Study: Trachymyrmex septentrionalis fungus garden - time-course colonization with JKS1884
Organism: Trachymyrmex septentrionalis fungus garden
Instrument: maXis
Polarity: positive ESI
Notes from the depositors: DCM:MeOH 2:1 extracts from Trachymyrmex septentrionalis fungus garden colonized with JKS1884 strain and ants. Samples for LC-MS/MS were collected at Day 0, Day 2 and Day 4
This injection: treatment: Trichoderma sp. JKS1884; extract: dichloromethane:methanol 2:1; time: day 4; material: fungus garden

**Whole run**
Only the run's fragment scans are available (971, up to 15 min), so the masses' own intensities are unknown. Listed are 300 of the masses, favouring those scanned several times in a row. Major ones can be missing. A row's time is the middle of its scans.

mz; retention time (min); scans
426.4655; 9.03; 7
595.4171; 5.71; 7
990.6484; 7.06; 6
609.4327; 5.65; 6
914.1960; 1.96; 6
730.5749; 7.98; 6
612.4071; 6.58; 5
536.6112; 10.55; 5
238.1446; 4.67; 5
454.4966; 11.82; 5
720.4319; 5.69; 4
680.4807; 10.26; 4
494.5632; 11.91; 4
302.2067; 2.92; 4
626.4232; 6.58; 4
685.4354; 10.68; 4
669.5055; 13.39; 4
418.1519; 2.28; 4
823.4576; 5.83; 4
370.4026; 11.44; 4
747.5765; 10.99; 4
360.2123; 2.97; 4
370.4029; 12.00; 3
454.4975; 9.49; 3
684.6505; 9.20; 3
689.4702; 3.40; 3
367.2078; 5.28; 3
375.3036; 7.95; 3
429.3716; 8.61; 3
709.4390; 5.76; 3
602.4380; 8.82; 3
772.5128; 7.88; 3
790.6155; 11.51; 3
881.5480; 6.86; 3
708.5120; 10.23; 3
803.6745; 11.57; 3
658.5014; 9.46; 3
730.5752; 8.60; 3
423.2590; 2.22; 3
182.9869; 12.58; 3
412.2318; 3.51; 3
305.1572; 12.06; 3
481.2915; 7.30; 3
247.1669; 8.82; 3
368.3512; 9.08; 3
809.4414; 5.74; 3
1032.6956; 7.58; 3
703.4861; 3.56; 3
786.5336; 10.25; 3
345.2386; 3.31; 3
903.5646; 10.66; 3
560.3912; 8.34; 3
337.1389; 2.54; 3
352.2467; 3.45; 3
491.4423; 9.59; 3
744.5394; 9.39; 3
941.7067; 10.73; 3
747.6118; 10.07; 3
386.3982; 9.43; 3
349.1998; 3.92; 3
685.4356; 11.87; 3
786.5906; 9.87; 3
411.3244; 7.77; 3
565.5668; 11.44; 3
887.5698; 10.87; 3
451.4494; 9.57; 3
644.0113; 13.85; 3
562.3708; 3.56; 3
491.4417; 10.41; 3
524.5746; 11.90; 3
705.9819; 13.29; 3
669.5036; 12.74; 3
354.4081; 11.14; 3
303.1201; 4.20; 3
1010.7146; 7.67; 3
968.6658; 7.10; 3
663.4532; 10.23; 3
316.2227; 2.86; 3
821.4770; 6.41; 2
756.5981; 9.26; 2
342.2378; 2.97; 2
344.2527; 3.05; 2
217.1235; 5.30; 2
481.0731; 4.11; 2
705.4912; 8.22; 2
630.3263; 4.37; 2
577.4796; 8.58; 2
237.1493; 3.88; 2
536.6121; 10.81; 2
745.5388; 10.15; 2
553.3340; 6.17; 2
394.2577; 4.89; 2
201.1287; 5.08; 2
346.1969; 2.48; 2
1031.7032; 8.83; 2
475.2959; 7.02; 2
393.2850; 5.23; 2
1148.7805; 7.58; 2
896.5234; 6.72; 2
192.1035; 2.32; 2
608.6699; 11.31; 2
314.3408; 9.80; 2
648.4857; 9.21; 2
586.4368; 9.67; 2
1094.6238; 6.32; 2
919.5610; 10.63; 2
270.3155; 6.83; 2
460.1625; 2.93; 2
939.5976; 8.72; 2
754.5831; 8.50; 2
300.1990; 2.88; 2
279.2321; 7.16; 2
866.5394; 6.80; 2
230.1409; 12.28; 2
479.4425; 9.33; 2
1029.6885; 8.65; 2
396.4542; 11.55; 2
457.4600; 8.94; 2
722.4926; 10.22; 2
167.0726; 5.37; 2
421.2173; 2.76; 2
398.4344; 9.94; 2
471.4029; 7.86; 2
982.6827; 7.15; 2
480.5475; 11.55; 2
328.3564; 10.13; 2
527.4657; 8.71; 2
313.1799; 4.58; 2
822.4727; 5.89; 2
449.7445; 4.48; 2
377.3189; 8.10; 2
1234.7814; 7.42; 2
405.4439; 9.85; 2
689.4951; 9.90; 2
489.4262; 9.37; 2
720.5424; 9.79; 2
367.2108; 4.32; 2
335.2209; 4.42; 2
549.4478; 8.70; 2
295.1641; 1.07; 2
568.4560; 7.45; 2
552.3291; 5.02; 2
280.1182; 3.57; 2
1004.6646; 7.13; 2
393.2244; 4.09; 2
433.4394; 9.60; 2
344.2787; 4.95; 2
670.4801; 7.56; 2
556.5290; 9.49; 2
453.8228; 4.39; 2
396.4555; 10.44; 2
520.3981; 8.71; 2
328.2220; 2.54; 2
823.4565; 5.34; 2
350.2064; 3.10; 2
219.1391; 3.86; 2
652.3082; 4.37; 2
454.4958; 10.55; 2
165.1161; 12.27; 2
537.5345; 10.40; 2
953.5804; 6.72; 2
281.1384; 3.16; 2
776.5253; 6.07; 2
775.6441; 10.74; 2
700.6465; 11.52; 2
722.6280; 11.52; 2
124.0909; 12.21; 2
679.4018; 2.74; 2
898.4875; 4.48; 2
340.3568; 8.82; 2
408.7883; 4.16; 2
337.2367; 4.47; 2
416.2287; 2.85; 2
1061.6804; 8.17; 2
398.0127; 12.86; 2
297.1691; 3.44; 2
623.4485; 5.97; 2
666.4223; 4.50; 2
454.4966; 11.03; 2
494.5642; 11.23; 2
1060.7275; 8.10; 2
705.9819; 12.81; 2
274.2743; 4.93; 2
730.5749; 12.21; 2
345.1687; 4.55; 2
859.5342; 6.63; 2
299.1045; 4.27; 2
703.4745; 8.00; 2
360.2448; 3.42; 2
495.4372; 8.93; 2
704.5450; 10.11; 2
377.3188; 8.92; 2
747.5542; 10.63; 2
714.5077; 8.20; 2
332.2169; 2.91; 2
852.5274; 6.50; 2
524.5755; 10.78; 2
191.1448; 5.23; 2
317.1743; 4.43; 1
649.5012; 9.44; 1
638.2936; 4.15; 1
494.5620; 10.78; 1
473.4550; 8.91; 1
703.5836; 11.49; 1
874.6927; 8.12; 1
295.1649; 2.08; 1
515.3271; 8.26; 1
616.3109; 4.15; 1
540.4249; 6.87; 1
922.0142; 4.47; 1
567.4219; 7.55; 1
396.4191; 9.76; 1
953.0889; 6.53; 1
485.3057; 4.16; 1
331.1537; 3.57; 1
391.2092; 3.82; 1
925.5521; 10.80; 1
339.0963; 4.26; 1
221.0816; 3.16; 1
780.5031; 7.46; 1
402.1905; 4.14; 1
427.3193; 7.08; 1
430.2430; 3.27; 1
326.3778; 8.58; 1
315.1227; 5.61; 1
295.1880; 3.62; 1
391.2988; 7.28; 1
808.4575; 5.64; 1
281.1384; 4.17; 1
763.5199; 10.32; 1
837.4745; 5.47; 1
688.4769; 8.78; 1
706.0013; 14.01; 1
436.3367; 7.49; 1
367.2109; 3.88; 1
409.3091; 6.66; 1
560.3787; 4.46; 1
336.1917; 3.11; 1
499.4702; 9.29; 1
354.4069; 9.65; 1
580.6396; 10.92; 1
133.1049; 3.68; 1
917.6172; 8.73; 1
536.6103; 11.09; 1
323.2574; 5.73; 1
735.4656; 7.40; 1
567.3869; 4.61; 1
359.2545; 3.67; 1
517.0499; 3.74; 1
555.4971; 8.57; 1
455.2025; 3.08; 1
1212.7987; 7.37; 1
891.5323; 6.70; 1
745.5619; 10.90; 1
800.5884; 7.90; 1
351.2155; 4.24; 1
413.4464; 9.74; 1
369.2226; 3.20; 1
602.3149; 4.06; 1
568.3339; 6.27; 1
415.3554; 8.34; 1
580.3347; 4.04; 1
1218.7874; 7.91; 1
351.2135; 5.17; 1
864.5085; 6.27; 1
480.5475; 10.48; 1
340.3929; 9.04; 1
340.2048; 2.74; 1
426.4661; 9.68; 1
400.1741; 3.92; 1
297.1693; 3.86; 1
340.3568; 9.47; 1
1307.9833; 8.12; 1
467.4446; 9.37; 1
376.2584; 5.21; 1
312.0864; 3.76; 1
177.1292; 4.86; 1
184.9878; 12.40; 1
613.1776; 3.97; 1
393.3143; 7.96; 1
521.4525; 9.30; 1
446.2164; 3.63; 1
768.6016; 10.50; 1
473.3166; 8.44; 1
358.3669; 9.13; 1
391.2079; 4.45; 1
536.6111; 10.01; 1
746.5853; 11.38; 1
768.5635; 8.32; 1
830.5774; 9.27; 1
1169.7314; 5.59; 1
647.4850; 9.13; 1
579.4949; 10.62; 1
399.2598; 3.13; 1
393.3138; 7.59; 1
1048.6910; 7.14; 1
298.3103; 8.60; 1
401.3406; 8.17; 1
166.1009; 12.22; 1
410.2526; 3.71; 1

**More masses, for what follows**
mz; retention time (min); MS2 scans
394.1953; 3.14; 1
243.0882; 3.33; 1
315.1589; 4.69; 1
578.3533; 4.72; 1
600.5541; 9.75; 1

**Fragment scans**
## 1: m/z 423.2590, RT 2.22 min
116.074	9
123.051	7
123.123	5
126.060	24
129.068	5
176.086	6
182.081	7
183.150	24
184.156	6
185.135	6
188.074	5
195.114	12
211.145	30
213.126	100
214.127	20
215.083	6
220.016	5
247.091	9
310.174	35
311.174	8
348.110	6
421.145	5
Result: Likely formula C21H34N4O5 ([M+H]+, ion C21H35N4O5+). Confidence 0.95. Class: Polypeptides.
Peak assignments: 129.068: C5H9N2O2+; 183.150: C10H19N2O+; 185.135: C14H17+; 195.114: C10H15N2O2+; 211.145: C11H19N2O2+; 213.126: C13H15N3+•; 215.083: C12H11N2O2+
Candidates for C21H34N4O5 [M+H]+, with the chance of each: CC(C)CC(N)C(=O)N1CCCC1C(=O)N1CCCC1C(=O)N1CCCC1C(=O)O (in silico): 0.10; CCC(C)C(N)C(=O)N1CCCC1C(=O)N1CCCC1C(=O)N1CCCC1C(=O)O (in silico): 0.09; something else: 0.81

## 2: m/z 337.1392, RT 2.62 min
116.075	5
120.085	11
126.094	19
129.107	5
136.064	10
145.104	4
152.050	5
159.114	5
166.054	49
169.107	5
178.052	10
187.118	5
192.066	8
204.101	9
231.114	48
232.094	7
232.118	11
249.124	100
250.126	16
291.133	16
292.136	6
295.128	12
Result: Likely formula C16H20N2O6 ([M+H]+, ion C16H21N2O6+). Confidence 0.84. Class: Carboxylic acids and derivatives.
Peak assignments: 136.064: C7H8N2O+•; 152.050: C11H6N+; 159.114: C7H15N2O2+; 166.054: C11H6N2+•; 178.052: C9H8NO3+; 192.066: C10H10NO3+; 231.114: C13H15N2O2+; 249.124: C13H17N2O3+ (loss of C3H4O3)

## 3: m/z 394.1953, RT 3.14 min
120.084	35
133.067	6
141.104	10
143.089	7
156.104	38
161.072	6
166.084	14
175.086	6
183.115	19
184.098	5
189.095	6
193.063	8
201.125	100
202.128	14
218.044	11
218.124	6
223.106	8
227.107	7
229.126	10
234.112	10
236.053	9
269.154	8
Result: [M+H]+ of C19H27N3O6; a weak lead is Glu-Val-Phe, CC(C)C(NC(=O)C(N)CCC(=O)O)C(=O)NC(Cc1ccccc1)C(=O)O or something close to it. Confidence 0.58.
Peak assignments: 141.104: C7H13N2O+; 161.072: C9H9N2O+; 184.098: C9H14NO3+; 201.125: C9H17N2O3+; 218.044: C11H8NO4+; 227.107: C15H15O2+
Candidates for C19H27N3O6 [M+H]+, with the chance of each: Glu-Val-Phe, CC(C)C(NC(=O)C(N)CCC(=O)O)C(=O)NC(Cc1ccccc1)C(=O)O: 0.08; Asp-Leu-Phe, CC(C)CC(NC(=O)C(N)CC(=O)O)C(=O)NC(Cc1ccccc1)C(=O)O: 0.04; Asp-Ile-Phe, CCC(C)C(NC(=O)C(N)CC(=O)O)C(=O)NC(Cc1ccccc1)C(=O)O: 0.03; something else: 0.85

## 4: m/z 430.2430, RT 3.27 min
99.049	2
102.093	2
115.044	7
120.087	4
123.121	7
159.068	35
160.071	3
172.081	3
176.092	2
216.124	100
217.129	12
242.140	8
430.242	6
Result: [M+H]+ of C21H35NO8, probably COC(=O)CCC(=O)OCCN1C(C)(C)CC(OC(=O)CCC(=O)OC)CC1(C)C. Confidence 0.77. Class: Carboxylic acids and derivatives.
Peak assignments: 159.068: C10H9NO+•; 216.124: C10H18NO4+; 242.140: C12H20NO4+; 430.242: C21H36NO8+ precursor
Candidates for C21H35NO8 [M+H]+, with the chance of each: COC(=O)CCC(=O)OCCN1C(C)(C)CC(OC(=O)CCC(=O)OC)CC1(C)C: 0.77; something else: 0.23

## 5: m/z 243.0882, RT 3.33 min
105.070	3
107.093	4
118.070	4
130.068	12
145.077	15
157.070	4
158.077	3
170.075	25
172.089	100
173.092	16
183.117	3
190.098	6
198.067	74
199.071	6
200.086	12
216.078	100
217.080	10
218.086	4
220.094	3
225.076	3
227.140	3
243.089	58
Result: [M+H]+, C12H10N4O2, Cc1cc2nc3[nH]c(=O)[nH]c(=O)c3nc2cc1C, lumichrome [level 2] Isomers are not excluded. Compound class: Organoheterocyclic compounds / Pteridines and derivatives.
Peak assignments: 145.077: C9H9N2+ (loss of C3H2N2O2); 198.067: C11H8N3O+ (loss of CH3NO); 216.078: C11H10N3O2+ (loss of HCN); 243.089: C12H11N4O2+ precursor

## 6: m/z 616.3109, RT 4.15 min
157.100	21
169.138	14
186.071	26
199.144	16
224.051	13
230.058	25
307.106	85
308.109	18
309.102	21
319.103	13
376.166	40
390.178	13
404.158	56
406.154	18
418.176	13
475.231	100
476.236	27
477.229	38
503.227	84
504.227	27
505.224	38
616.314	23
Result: [M+H]+ of C28H46ClN5O8; a weak lead is CC(C)C1NC(=O)C2CCCN2C(=O)C(CC(O)CCl)OC(=O)CCNC(=O)C(C)N(C)C(=O)C(C(C)C)N(C)C1=O or something close to it. Confidence 0.52. Class: Peptidomimetics.
Peak assignments: 199.144: C10H19N2O2+; 376.166: C16H27ClN3O5+; 390.178: C12H29ClN5O7+; 404.158: C12H27ClN5O8+; 418.176: C18H29ClN3O6+; 475.231: C21H36ClN4O6+; 477.229: C23H38ClO8+; 503.227: C22H36ClN4O7+; 505.224: C25H34ClN4O5+; 616.314: C28H47ClN5O8+ precursor
Candidates for C28H46ClN5O8 [M+H]+, with the chance of each: CC(C)C1NC(=O)C2CCCN2C(=O)C(CC(O)CCl)OC(=O)CCNC(=O)C(C)N(C)C(=O)C(C(C)C)N(C)C1=O: 0.35; something else: 0.65

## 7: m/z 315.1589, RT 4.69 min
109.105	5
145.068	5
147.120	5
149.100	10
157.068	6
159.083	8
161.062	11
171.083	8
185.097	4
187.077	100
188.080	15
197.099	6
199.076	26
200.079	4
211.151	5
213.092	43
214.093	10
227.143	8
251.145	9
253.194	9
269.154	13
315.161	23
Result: [M+H]+ of C19H22O4; best candidate, uncertain: CC(=O)c1ccc2c(c1)C(=O)CC1C(C)(C(=O)O)CCCC21C. Confidence 0.57. Class: Prenol lipids.
Peak assignments: 185.097: C13H13O+; 187.077: C12H11O2+; 199.076: C13H11O2+; 213.092: C14H13O2+; 227.143: C16H19O+ (loss of C3H4O3); 251.145: C18H19O+ (loss of CH2O2 + H2O); 269.154: C18H21O2+ (loss of CH2O2); 315.161: C19H23O4+ precursor
Candidates for C19H22O4 [M+H]+, with the chance of each: CC(=O)c1ccc2c(c1)C(=O)CC1C(C)(C(=O)O)CCCC21C: 0.57; something else: 0.43

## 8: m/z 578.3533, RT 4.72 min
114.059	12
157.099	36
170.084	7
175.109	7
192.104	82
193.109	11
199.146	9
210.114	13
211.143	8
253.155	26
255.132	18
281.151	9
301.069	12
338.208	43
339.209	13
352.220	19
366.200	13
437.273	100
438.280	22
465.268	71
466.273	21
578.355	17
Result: [M+H]+ of C29H47N5O7; probably destruxin A, C=CCC1OC(=O)CCNC(=O)C(C)N(C)C(=O)C(C(C)C)N(C)C(=O)C(C(C)CC)NC(=O)C2CCCN2C1=O or a near isomer. Confidence 0.75. Class: Peptidomimetics.
Peak assignments: 175.109: C7H15N2O3+; 199.146: C10H19N2O2+; 210.114: C11H16NO3+; 281.151: C14H21N2O4+; 301.069: C14H11N3O5+•; 338.208: C17H28N3O4+; 352.220: C13H30N5O6+; 366.200: C13H28N5O7+; 438.280: C26H36N3O3+; 578.355: C29H48N5O7+ precursor

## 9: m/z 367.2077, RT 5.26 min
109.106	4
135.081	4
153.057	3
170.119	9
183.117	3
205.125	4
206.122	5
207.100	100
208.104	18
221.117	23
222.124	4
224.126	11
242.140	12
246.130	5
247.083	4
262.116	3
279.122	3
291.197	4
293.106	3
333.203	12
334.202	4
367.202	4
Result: Tentatively the lipid FA 18:2;O4 (C18H32O6, [M+Na]+). Confidence 0.51.
Peak assignments: 207.100: C10H16NaO3+; 221.117: C11H18NaO3+; 291.197: C18H27O3+

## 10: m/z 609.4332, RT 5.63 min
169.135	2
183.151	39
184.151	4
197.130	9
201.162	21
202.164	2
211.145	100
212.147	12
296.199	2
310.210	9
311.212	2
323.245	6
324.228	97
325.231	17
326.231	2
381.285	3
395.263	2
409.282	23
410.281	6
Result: Likely formula C31H56N6O6 ([M+H]+, ion C31H57N6O6+). Confidence 0.82.
Peak assignments: 183.151: C10H19N2O+; 197.130: C10H17N2O2+; 201.162: C10H21N2O2+; 211.145: C11H19N2O2+; 310.210: C11H28N5O5+; 409.282: C21H37N4O4+; 410.281: C20H36N5O4+
Candidates for C31H56N6O6 [M+H]+, with the chance of each: CCC(C)C(NC(=O)C1CCCN1)C(=O)NC(CC(C)C)C(=O)NC(C)(C)C(=O)N1CCCC1C(=O)NC(CO)C(C)C: 0.13; something else: 0.87

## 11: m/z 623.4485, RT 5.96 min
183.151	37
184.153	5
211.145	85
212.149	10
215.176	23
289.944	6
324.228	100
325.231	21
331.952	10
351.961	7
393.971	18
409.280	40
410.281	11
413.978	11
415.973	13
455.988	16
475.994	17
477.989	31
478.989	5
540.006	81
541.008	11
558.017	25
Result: [M+H]+ of C32H58N6O6; a weak lead is CCC(C)C(NC(=O)C1CCCN1)C(=O)NC(CC(C)C)C(=O)NC(C)(C)C(=O)N1CCCC1C(=O)NC(CO)CC(C)C or something close to it. Confidence 0.50.
Peak assignments: 183.151: C10H19N2O+; 211.145: C11H19N2O2+; 215.176: C11H23N2O2+; 409.280: C16H37N6O6+
Candidates for C32H58N6O6 [M+H]+, with the chance of each: CCC(C)C(NC(=O)C1CCCN1)C(=O)NC(CC(C)C)C(=O)NC(C)(C)C(=O)N1CCCC1C(=O)NC(CO)CC(C)C: 0.20; something else: 0.80

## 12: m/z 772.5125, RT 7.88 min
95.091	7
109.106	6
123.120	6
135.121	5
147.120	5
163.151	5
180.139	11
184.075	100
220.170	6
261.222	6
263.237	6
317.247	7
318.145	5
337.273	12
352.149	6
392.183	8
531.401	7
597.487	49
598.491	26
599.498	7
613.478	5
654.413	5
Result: Probably PS 35:3, C41H74NO10P, as [M+H]+. Confidence 0.85.
Peak assignments: 180.139: C11H18NO+; 220.170: C14H22NO+; 261.222: C18H29O+; 263.237: C18H31O+; 392.183: C17H31NO7P+; 531.401: C33H56O3P+; 613.478: C39H66O3P+; 654.413: C35H61NO8P+

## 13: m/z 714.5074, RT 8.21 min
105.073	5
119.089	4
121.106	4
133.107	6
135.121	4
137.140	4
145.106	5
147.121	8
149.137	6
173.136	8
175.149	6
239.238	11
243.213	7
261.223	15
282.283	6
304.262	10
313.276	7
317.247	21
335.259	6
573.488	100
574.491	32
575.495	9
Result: Level 3: PE 34:3 | C39H72NO8P | [M+H]+.
Peak assignments: 175.149: C13H19+; 239.238: C16H31O+; 243.213: C18H27+; 261.223: C18H29O+; 313.276: C19H37O3+; 335.259: C21H35O3+; 573.488: C37H65O4+

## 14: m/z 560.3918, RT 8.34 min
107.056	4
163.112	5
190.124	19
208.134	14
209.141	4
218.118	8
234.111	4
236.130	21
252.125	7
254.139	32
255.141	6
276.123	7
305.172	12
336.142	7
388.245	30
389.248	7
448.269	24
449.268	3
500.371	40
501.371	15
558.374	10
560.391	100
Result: Likely formula C31H55NO6 ([M+Na]+, ion C31H55NNaO6+). Confidence 0.84.
Peak assignments: 163.112: C11H15O+; 190.124: C12H16NO+; 208.134: C12H18NO2+; 218.118: C13H16NO2+; 234.111: C11H17NNaO3+; 236.130: C13H18NO3+; 252.125: C13H18NO4+; 336.142: C15H23NNaO6+; 448.269: C23H39NNaO6+; 500.371: C29H51NNaO4+ (loss of C2H4O2); 560.391: C31H55NNaO6+ precursor

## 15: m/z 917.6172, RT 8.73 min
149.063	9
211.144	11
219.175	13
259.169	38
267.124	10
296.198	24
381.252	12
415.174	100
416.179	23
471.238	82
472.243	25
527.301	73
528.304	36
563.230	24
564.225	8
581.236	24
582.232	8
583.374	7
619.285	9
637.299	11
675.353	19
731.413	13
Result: [M+H]+ of C56H84O10, probably CC(C)(C)c1cc(CCC(=O)OCC(CO)(COC(=O)CCc2cc(C(C)(C)C)c(O)c(C(C)(C)C)c2)COC(=O)CCc2cc(C(C)(C)C)c(O)c(C(C)(C)C)c2)cc(C(C)(C)C)c1O. Confidence 0.70.
Peak assignments: 219.175: C15H23O+ (*Cc1cc(C(C)(C)C)c(O)c(C(C)(C)C)c1); 259.169: C17H23O2+; 267.124: C14H19O5+; 381.252: C18H37O8+; 415.174: C30H23O2+; 471.238: C27H35O7+; 527.301: C31H43O7+; 563.230: C32H35O9+; 675.353: C40H51O9+
Candidates for C56H84O10 [M+H]+, with the chance of each: CC(C)(C)c1cc(CCC(=O)OCC(CO)(COC(=O)CCc2cc(C(C)(C)C)c(O)c(C(C)(C)C)c2)COC(=O)CCc2cc(C(C)(C)C)c(O)c(C(C)(C)C)c2)cc(C(C)(C)C)c1O: 0.70; something else: 0.30

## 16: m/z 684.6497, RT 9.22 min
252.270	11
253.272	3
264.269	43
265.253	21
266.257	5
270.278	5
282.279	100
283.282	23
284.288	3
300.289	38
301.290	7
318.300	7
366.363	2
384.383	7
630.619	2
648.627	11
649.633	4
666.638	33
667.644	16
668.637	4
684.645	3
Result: Tentatively the lipid Cer 42:0;O4 (C42H85NO5, [M+H]+). Confidence 0.53.
Peak assignments: 252.270: C17H34N+; 264.269: C18H34N+; 265.253: C18H33O+; 282.279: C18H36NO+; 318.300: C18H40NO3+; 384.383: C24H50NO2+

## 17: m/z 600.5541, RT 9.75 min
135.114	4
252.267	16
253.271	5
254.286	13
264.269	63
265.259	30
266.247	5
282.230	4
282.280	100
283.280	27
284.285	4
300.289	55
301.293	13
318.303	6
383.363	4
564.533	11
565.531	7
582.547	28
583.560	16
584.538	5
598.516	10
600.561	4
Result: Tentatively the lipid Cer 36:0;O4 (C36H73NO5, [M+H]+). A better scan would help confirm this. Confidence 0.54.
Peak assignments: 254.286: C17H36N+; 264.269: C18H34N+; 282.280: C18H36NO+; 318.303: C18H40NO3+; 582.547: C36H72NO4+ (loss of H2O); 600.561: C36H74NO5+ precursor

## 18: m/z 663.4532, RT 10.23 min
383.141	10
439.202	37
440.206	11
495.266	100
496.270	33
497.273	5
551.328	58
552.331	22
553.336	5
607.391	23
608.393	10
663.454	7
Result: Putatively Tris(2,4-di-tert-butylphenyl)phosphate (C42H63O4P, [M+H]+): c1(C(C)(C)C)cc(C(C)(C)C)ccc1OP(=O)(Oc1ccc(C(C)(C)C)cc1C(C)(C)C)Oc1ccc(C(C)(C)C)cc1C(C)(C)C Regioisomers cannot be ruled out by MS2. (Organic acids and derivatives / Organic phosphoric acids and derivatives).
Peak assignments: 383.141: C22H24O4P+; 495.266: C30H40O4P+; 551.328: C34H48O4P+; 607.391: C38H56O4P+ (loss of C4H8); 663.454: C42H64O4P+ precursor

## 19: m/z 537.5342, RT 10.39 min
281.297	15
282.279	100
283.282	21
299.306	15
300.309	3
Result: [M+H]+ of C34H68N2O2; a weak lead is N-[2-(hexadecanoylamino)ethyl]hexadecanamide, CCCCCCCCCCCCCCCC(=O)NCCNC(=O)CCCCCCCCCCCCCCC or something close to it. Confidence 0.68. Class: Fatty Acyls.
Peak assignments: 281.297: C18H37N2+; 282.279: C18H36NO+; 299.306: C18H39N2O+

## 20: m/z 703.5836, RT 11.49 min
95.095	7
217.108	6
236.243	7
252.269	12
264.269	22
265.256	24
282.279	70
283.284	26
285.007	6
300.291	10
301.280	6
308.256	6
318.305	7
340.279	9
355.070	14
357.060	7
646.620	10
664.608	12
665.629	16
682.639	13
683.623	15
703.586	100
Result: Tentatively the lipid HexCer 33:1;O2 (C39H75NO8, [M+NH4]+). Confidence 0.58.
Peak assignments: 217.108: C10H17O5+; 252.269: C17H34N+; 264.269: C18H34N+; 265.256: C18H33O+; 282.279: C18H36NO+; 300.291: C18H38NO2+; 340.279: C24H36O+•; 703.586: C39H79N2O8+ precursor

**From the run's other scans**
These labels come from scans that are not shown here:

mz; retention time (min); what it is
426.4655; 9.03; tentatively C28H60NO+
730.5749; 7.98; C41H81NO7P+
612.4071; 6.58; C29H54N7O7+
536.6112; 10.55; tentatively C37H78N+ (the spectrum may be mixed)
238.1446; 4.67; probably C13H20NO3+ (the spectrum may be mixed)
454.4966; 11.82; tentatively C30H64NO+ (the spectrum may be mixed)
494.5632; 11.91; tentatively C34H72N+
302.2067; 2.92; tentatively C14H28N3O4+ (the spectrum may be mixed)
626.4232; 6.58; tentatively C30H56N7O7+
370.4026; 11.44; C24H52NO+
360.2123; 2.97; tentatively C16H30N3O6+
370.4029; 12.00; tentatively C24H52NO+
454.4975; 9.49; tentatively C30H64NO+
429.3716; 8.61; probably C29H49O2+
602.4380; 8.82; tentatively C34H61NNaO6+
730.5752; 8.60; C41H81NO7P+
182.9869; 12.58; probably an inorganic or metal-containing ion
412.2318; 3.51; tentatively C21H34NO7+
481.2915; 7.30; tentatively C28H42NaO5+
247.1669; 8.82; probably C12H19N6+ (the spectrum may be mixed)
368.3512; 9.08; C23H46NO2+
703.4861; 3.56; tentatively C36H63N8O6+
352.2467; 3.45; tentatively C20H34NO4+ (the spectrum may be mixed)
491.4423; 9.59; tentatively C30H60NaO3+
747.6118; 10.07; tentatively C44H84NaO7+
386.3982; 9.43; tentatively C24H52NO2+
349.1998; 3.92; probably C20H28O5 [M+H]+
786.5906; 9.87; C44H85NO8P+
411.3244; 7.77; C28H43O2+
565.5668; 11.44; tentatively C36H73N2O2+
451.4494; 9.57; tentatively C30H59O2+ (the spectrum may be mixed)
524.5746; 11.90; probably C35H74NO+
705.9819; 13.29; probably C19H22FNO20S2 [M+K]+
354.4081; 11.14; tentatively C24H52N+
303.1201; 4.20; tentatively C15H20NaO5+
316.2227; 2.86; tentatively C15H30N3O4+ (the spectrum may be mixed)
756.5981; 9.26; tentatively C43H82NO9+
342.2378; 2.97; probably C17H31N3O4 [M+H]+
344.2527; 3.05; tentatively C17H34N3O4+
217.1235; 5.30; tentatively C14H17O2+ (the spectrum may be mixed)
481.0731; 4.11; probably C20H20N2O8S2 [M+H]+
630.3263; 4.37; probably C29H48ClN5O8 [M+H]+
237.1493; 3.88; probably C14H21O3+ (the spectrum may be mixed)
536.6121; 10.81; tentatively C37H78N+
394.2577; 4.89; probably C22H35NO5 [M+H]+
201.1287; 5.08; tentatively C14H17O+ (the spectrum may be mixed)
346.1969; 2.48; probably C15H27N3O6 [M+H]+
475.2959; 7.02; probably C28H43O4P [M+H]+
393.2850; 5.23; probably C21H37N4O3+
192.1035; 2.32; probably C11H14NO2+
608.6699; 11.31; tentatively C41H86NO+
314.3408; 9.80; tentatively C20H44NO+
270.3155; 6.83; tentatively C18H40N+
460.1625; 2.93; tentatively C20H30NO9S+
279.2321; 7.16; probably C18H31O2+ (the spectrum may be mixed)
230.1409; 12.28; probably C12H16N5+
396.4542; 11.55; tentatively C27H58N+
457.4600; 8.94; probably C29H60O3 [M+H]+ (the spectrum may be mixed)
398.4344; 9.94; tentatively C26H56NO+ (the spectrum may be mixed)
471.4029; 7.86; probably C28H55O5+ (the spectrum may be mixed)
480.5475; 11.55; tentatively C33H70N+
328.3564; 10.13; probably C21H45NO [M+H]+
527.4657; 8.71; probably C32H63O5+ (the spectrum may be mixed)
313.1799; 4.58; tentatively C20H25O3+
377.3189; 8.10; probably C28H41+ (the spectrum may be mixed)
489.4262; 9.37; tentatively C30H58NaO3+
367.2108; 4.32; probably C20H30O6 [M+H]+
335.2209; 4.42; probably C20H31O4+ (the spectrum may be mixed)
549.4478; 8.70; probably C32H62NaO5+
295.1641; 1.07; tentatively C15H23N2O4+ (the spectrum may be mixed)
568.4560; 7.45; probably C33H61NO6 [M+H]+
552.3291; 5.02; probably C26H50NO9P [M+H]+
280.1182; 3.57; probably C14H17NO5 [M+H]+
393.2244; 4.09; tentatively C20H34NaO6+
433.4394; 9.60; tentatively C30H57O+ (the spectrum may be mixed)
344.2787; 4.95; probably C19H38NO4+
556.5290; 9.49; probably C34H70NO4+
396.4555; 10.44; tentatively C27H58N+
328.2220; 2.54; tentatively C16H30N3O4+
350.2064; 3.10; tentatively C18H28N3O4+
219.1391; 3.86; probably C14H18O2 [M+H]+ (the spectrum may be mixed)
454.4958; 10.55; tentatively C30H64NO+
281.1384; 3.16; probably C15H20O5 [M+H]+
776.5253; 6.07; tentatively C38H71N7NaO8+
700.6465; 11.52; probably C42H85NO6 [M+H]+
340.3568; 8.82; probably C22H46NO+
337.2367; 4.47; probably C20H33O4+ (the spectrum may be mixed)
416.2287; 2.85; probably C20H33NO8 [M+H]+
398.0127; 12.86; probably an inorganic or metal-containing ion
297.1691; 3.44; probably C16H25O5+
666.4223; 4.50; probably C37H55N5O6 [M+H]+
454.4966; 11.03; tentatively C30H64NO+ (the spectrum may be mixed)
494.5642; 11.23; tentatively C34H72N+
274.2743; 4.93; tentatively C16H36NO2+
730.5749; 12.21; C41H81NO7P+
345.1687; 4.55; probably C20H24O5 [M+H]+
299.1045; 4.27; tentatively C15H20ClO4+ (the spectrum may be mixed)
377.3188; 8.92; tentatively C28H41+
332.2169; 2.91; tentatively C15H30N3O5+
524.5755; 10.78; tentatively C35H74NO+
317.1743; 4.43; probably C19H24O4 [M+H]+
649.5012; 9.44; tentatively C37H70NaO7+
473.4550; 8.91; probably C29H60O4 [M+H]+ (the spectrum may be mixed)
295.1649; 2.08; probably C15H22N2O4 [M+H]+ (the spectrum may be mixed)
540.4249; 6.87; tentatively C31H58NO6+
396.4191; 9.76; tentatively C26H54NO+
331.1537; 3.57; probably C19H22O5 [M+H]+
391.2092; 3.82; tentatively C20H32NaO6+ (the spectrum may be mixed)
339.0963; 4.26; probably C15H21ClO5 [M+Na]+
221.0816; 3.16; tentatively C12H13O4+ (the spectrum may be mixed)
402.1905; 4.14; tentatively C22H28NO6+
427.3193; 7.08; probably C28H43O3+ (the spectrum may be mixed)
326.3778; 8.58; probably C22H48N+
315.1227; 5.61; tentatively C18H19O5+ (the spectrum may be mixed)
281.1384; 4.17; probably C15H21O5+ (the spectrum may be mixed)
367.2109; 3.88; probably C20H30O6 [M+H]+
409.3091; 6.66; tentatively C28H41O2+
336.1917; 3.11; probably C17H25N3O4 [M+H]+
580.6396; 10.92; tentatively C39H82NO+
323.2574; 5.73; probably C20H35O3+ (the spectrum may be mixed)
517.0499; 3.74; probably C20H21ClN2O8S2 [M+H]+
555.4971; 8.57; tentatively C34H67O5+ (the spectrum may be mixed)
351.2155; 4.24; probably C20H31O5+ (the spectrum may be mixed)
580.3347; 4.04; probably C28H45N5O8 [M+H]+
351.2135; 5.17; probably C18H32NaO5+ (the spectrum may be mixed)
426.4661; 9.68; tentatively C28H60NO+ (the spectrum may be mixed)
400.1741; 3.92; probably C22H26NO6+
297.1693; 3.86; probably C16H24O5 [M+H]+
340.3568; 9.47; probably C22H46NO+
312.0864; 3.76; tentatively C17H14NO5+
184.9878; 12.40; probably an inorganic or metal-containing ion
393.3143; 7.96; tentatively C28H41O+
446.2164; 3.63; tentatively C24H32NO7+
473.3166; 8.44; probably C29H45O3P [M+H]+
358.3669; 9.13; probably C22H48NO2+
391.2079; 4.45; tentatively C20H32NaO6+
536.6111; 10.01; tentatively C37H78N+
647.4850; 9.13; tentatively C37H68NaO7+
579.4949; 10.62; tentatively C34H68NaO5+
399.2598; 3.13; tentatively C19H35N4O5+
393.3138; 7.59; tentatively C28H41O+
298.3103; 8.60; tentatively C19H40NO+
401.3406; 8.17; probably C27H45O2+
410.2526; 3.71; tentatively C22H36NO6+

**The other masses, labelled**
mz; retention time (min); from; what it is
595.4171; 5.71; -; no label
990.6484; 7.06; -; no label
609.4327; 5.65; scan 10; probably C31H56N6O6 [M+H]+
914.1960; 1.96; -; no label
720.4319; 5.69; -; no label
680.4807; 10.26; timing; probably [M+NH4]+ of the molecule that gives 663.4532 (putatively Tris(2,4-di-tert-butylphenyl)phosphate), usually a lab contaminant
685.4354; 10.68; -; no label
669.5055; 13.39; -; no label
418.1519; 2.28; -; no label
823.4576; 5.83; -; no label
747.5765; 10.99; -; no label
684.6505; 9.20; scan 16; tentatively Cer 42:0;O4, C42H85NO5 [M+H]+
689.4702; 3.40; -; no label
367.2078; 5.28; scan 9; tentatively FA 18:2;O4, C18H32O6 [M+Na]+
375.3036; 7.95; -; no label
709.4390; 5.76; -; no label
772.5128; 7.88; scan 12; likely PS 35:3, C41H74NO10P [M+H]+
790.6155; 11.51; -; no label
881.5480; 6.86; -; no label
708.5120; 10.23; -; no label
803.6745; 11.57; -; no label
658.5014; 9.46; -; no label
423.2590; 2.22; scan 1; probably C21H34N4O5 [M+H]+
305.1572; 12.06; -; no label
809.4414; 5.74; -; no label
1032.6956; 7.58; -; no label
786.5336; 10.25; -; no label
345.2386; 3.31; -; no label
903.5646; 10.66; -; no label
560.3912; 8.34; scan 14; probably C31H55NO6 [M+Na]+
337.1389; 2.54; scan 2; probably C16H20N2O6 [M+H]+
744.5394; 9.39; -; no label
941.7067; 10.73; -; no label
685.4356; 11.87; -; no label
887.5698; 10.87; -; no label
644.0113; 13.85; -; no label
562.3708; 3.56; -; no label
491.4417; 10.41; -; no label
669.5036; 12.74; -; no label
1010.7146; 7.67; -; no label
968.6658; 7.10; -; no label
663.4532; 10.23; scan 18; putatively Tris(2,4-di-tert-butylphenyl)phosphate, C42H63O4P [M+H]+, usually a lab contaminant
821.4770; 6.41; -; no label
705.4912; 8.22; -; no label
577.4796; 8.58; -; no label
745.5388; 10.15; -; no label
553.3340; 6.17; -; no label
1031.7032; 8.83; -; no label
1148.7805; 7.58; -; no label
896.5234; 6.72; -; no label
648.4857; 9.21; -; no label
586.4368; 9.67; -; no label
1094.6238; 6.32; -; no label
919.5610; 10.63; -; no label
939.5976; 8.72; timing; probably [M+Na]+ of the molecule that gives 917.6172 (C56H84O10), usually a lab contaminant
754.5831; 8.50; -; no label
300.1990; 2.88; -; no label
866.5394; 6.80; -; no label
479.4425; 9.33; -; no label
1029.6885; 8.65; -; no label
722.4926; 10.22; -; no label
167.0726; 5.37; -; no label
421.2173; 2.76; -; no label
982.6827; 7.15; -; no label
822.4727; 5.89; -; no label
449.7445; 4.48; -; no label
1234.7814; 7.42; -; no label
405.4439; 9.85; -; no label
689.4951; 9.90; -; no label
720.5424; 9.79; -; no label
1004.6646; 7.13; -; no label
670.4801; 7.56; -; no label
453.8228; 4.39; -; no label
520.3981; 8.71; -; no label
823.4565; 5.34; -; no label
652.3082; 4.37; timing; probably [M+Na]+ of the molecule that gives 630.3263 (C29H48ClN5O8)
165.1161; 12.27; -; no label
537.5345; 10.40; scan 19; tentatively N-[2-(hexadecanoylamino)ethyl]hexadecanamide or an isomer, C34H68N2O2 [M+H]+, usually a lab contaminant
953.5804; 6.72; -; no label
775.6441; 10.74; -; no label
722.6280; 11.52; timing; probably [M+Na]+ of the molecule that gives 700.6465 (C42H85NO6)
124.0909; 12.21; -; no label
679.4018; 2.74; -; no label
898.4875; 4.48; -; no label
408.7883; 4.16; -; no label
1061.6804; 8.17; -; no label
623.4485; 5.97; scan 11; tentatively CCC(C)C(NC(=O)C1CCCN1)C(=O)NC(CC(C)C)C(=O)NC(C)(C)C(=O)N1CCCC1C(=O)NC(CO)CC(C)C or an isomer, C32H58N6O6 [M+H]+
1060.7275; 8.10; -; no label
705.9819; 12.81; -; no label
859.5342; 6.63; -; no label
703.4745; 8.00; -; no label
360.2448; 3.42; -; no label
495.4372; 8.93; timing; probably [M+Na]+ of the molecule that gives 473.4550 (C29H60O4)
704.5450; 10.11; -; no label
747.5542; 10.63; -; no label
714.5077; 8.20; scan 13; PE 34:3, C39H72NO8P [M+H]+
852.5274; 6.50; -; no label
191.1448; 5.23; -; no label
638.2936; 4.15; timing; probably [M+Na]+ of the molecule that gives 616.3109 (C28H46ClN5O8)
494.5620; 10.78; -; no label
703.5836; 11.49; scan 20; tentatively HexCer 33:1;O2, C39H75NO8 [M+NH4]+
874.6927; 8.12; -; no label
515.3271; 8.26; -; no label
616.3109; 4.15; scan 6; tentatively CC(C)C1NC(=O)C2CCCN2C(=O)C(CC(O)CCl)OC(=O)CCNC(=O)C(C)N(C)C(=O)C(C(C)C)N(C)C1=O or an isomer, C28H46ClN5O8 [M+H]+
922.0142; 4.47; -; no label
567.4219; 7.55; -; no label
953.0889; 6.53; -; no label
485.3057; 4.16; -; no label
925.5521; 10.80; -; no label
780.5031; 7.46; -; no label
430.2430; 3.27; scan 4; likely COC(=O)CCC(=O)OCCN1C(C)(C)CC(OC(=O)CCC(=O)OC)CC1(C)C, C21H35NO8 [M+H]+, usually a lab contaminant
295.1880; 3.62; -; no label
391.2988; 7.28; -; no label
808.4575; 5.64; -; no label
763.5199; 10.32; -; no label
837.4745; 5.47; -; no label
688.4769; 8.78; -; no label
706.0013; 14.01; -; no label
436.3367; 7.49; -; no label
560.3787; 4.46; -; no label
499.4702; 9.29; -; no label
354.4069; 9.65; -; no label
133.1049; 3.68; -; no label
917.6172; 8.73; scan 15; likely CC(C)(C)c1cc(CCC(=O)OCC(CO)(COC(=O)CCc2cc(C(C)(C)C)c(O)c(C(C)(C)C)c2)COC(=O)CCc2cc(C(C)(C)C)c(O)c(C(C)(C)C)c2)cc(C(C)(C)C)c1O, C56H84O10 [M+H]+, usually a lab contaminant
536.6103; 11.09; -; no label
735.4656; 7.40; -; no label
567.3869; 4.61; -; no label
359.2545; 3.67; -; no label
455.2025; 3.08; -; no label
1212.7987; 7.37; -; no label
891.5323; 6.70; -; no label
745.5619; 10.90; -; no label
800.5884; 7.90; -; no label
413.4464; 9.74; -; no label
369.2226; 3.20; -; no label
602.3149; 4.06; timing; probably [M+Na]+ of the molecule that gives 580.3347 (C28H45N5O8)
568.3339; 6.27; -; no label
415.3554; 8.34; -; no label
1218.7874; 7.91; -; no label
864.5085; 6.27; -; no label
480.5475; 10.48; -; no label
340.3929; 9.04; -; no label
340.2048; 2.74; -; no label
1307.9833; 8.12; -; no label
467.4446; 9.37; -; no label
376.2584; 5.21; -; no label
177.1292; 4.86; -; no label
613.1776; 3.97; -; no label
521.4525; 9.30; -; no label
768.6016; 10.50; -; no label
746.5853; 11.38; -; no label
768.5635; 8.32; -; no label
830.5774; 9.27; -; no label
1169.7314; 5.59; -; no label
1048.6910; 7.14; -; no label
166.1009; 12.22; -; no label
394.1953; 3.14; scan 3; tentatively Glu-Val-Phe or an isomer, C19H27N3O6 [M+H]+
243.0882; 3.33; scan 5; putatively lumichrome, C12H10N4O2 [M+H]+
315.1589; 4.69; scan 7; tentatively CC(=O)c1ccc2c(c1)C(=O)CC1C(C)(C(=O)O)CCCC21C, C19H22O4 [M+H]+
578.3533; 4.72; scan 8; likely destruxin A or an isomer, C29H47N5O7 [M+H]+
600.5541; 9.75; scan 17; tentatively Cer 36:0;O4, C36H73NO5 [M+H]+

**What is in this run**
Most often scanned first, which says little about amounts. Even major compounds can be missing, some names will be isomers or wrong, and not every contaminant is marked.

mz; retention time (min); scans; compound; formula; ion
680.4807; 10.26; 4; putatively Tris(2,4-di-tert-butylphenyl)phosphate, usually a lab contaminant; C42H63O4P; probably [M+NH4]+
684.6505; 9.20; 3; tentatively Cer 42:0;O4; C42H85NO5; [M+H]+
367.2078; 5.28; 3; tentatively FA 18:2;O4; C18H32O6; [M+Na]+
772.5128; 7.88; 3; likely PS 35:3; C41H74NO10P; [M+H]+
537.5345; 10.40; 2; tentatively N-[2-(hexadecanoylamino)ethyl]hexadecanamide or an isomer, usually a lab contaminant; C34H68N2O2; [M+H]+
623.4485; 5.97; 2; tentatively CCC(C)C(NC(=O)C1CCCN1)C(=O)NC(CC(C)C)C(=O)NC(C)(C)C(=O)N1CCCC1C(=O)NC(CO)CC(C)C or an isomer; C32H58N6O6; [M+H]+
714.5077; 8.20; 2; PE 34:3; C39H72NO8P; [M+H]+
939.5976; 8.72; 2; likely CC(C)(C)c1cc(CCC(=O)OCC(CO)(COC(=O)CCc2cc(C(C)(C)C)c(O)c(C(C)(C)C)c2)COC(=O)CCc2cc(C(C)(C)C)c(O)c(C(C)(C)C)c2)cc(C(C)(C)C)c1O, usually a lab contaminant; C56H84O10; probably [M+Na]+
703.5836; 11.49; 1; tentatively HexCer 33:1;O2; C39H75NO8; [M+NH4]+
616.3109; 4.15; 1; tentatively CC(C)C1NC(=O)C2CCCN2C(=O)C(CC(O)CCl)OC(=O)CCNC(=O)C(C)N(C)C(=O)C(C(C)C)N(C)C1=O or an isomer; C28H46ClN5O8; [M+H]+
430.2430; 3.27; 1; likely COC(=O)CCC(=O)OCCN1C(C)(C)CC(OC(=O)CCC(=O)OC)CC1(C)C, usually a lab contaminant; C21H35NO8; [M+H]+
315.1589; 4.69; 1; tentatively CC(=O)c1ccc2c(c1)C(=O)CC1C(C)(C(=O)O)CCCC21C; C19H22O4; [M+H]+
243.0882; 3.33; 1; putatively lumichrome; C12H10N4O2; [M+H]+
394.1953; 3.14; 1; tentatively Glu-Val-Phe or an isomer; C19H27N3O6; [M+H]+
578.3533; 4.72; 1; likely destruxin A or an isomer; C29H47N5O7; [M+H]+
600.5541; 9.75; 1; tentatively Cer 36:0;O4; C36H73NO5; [M+H]+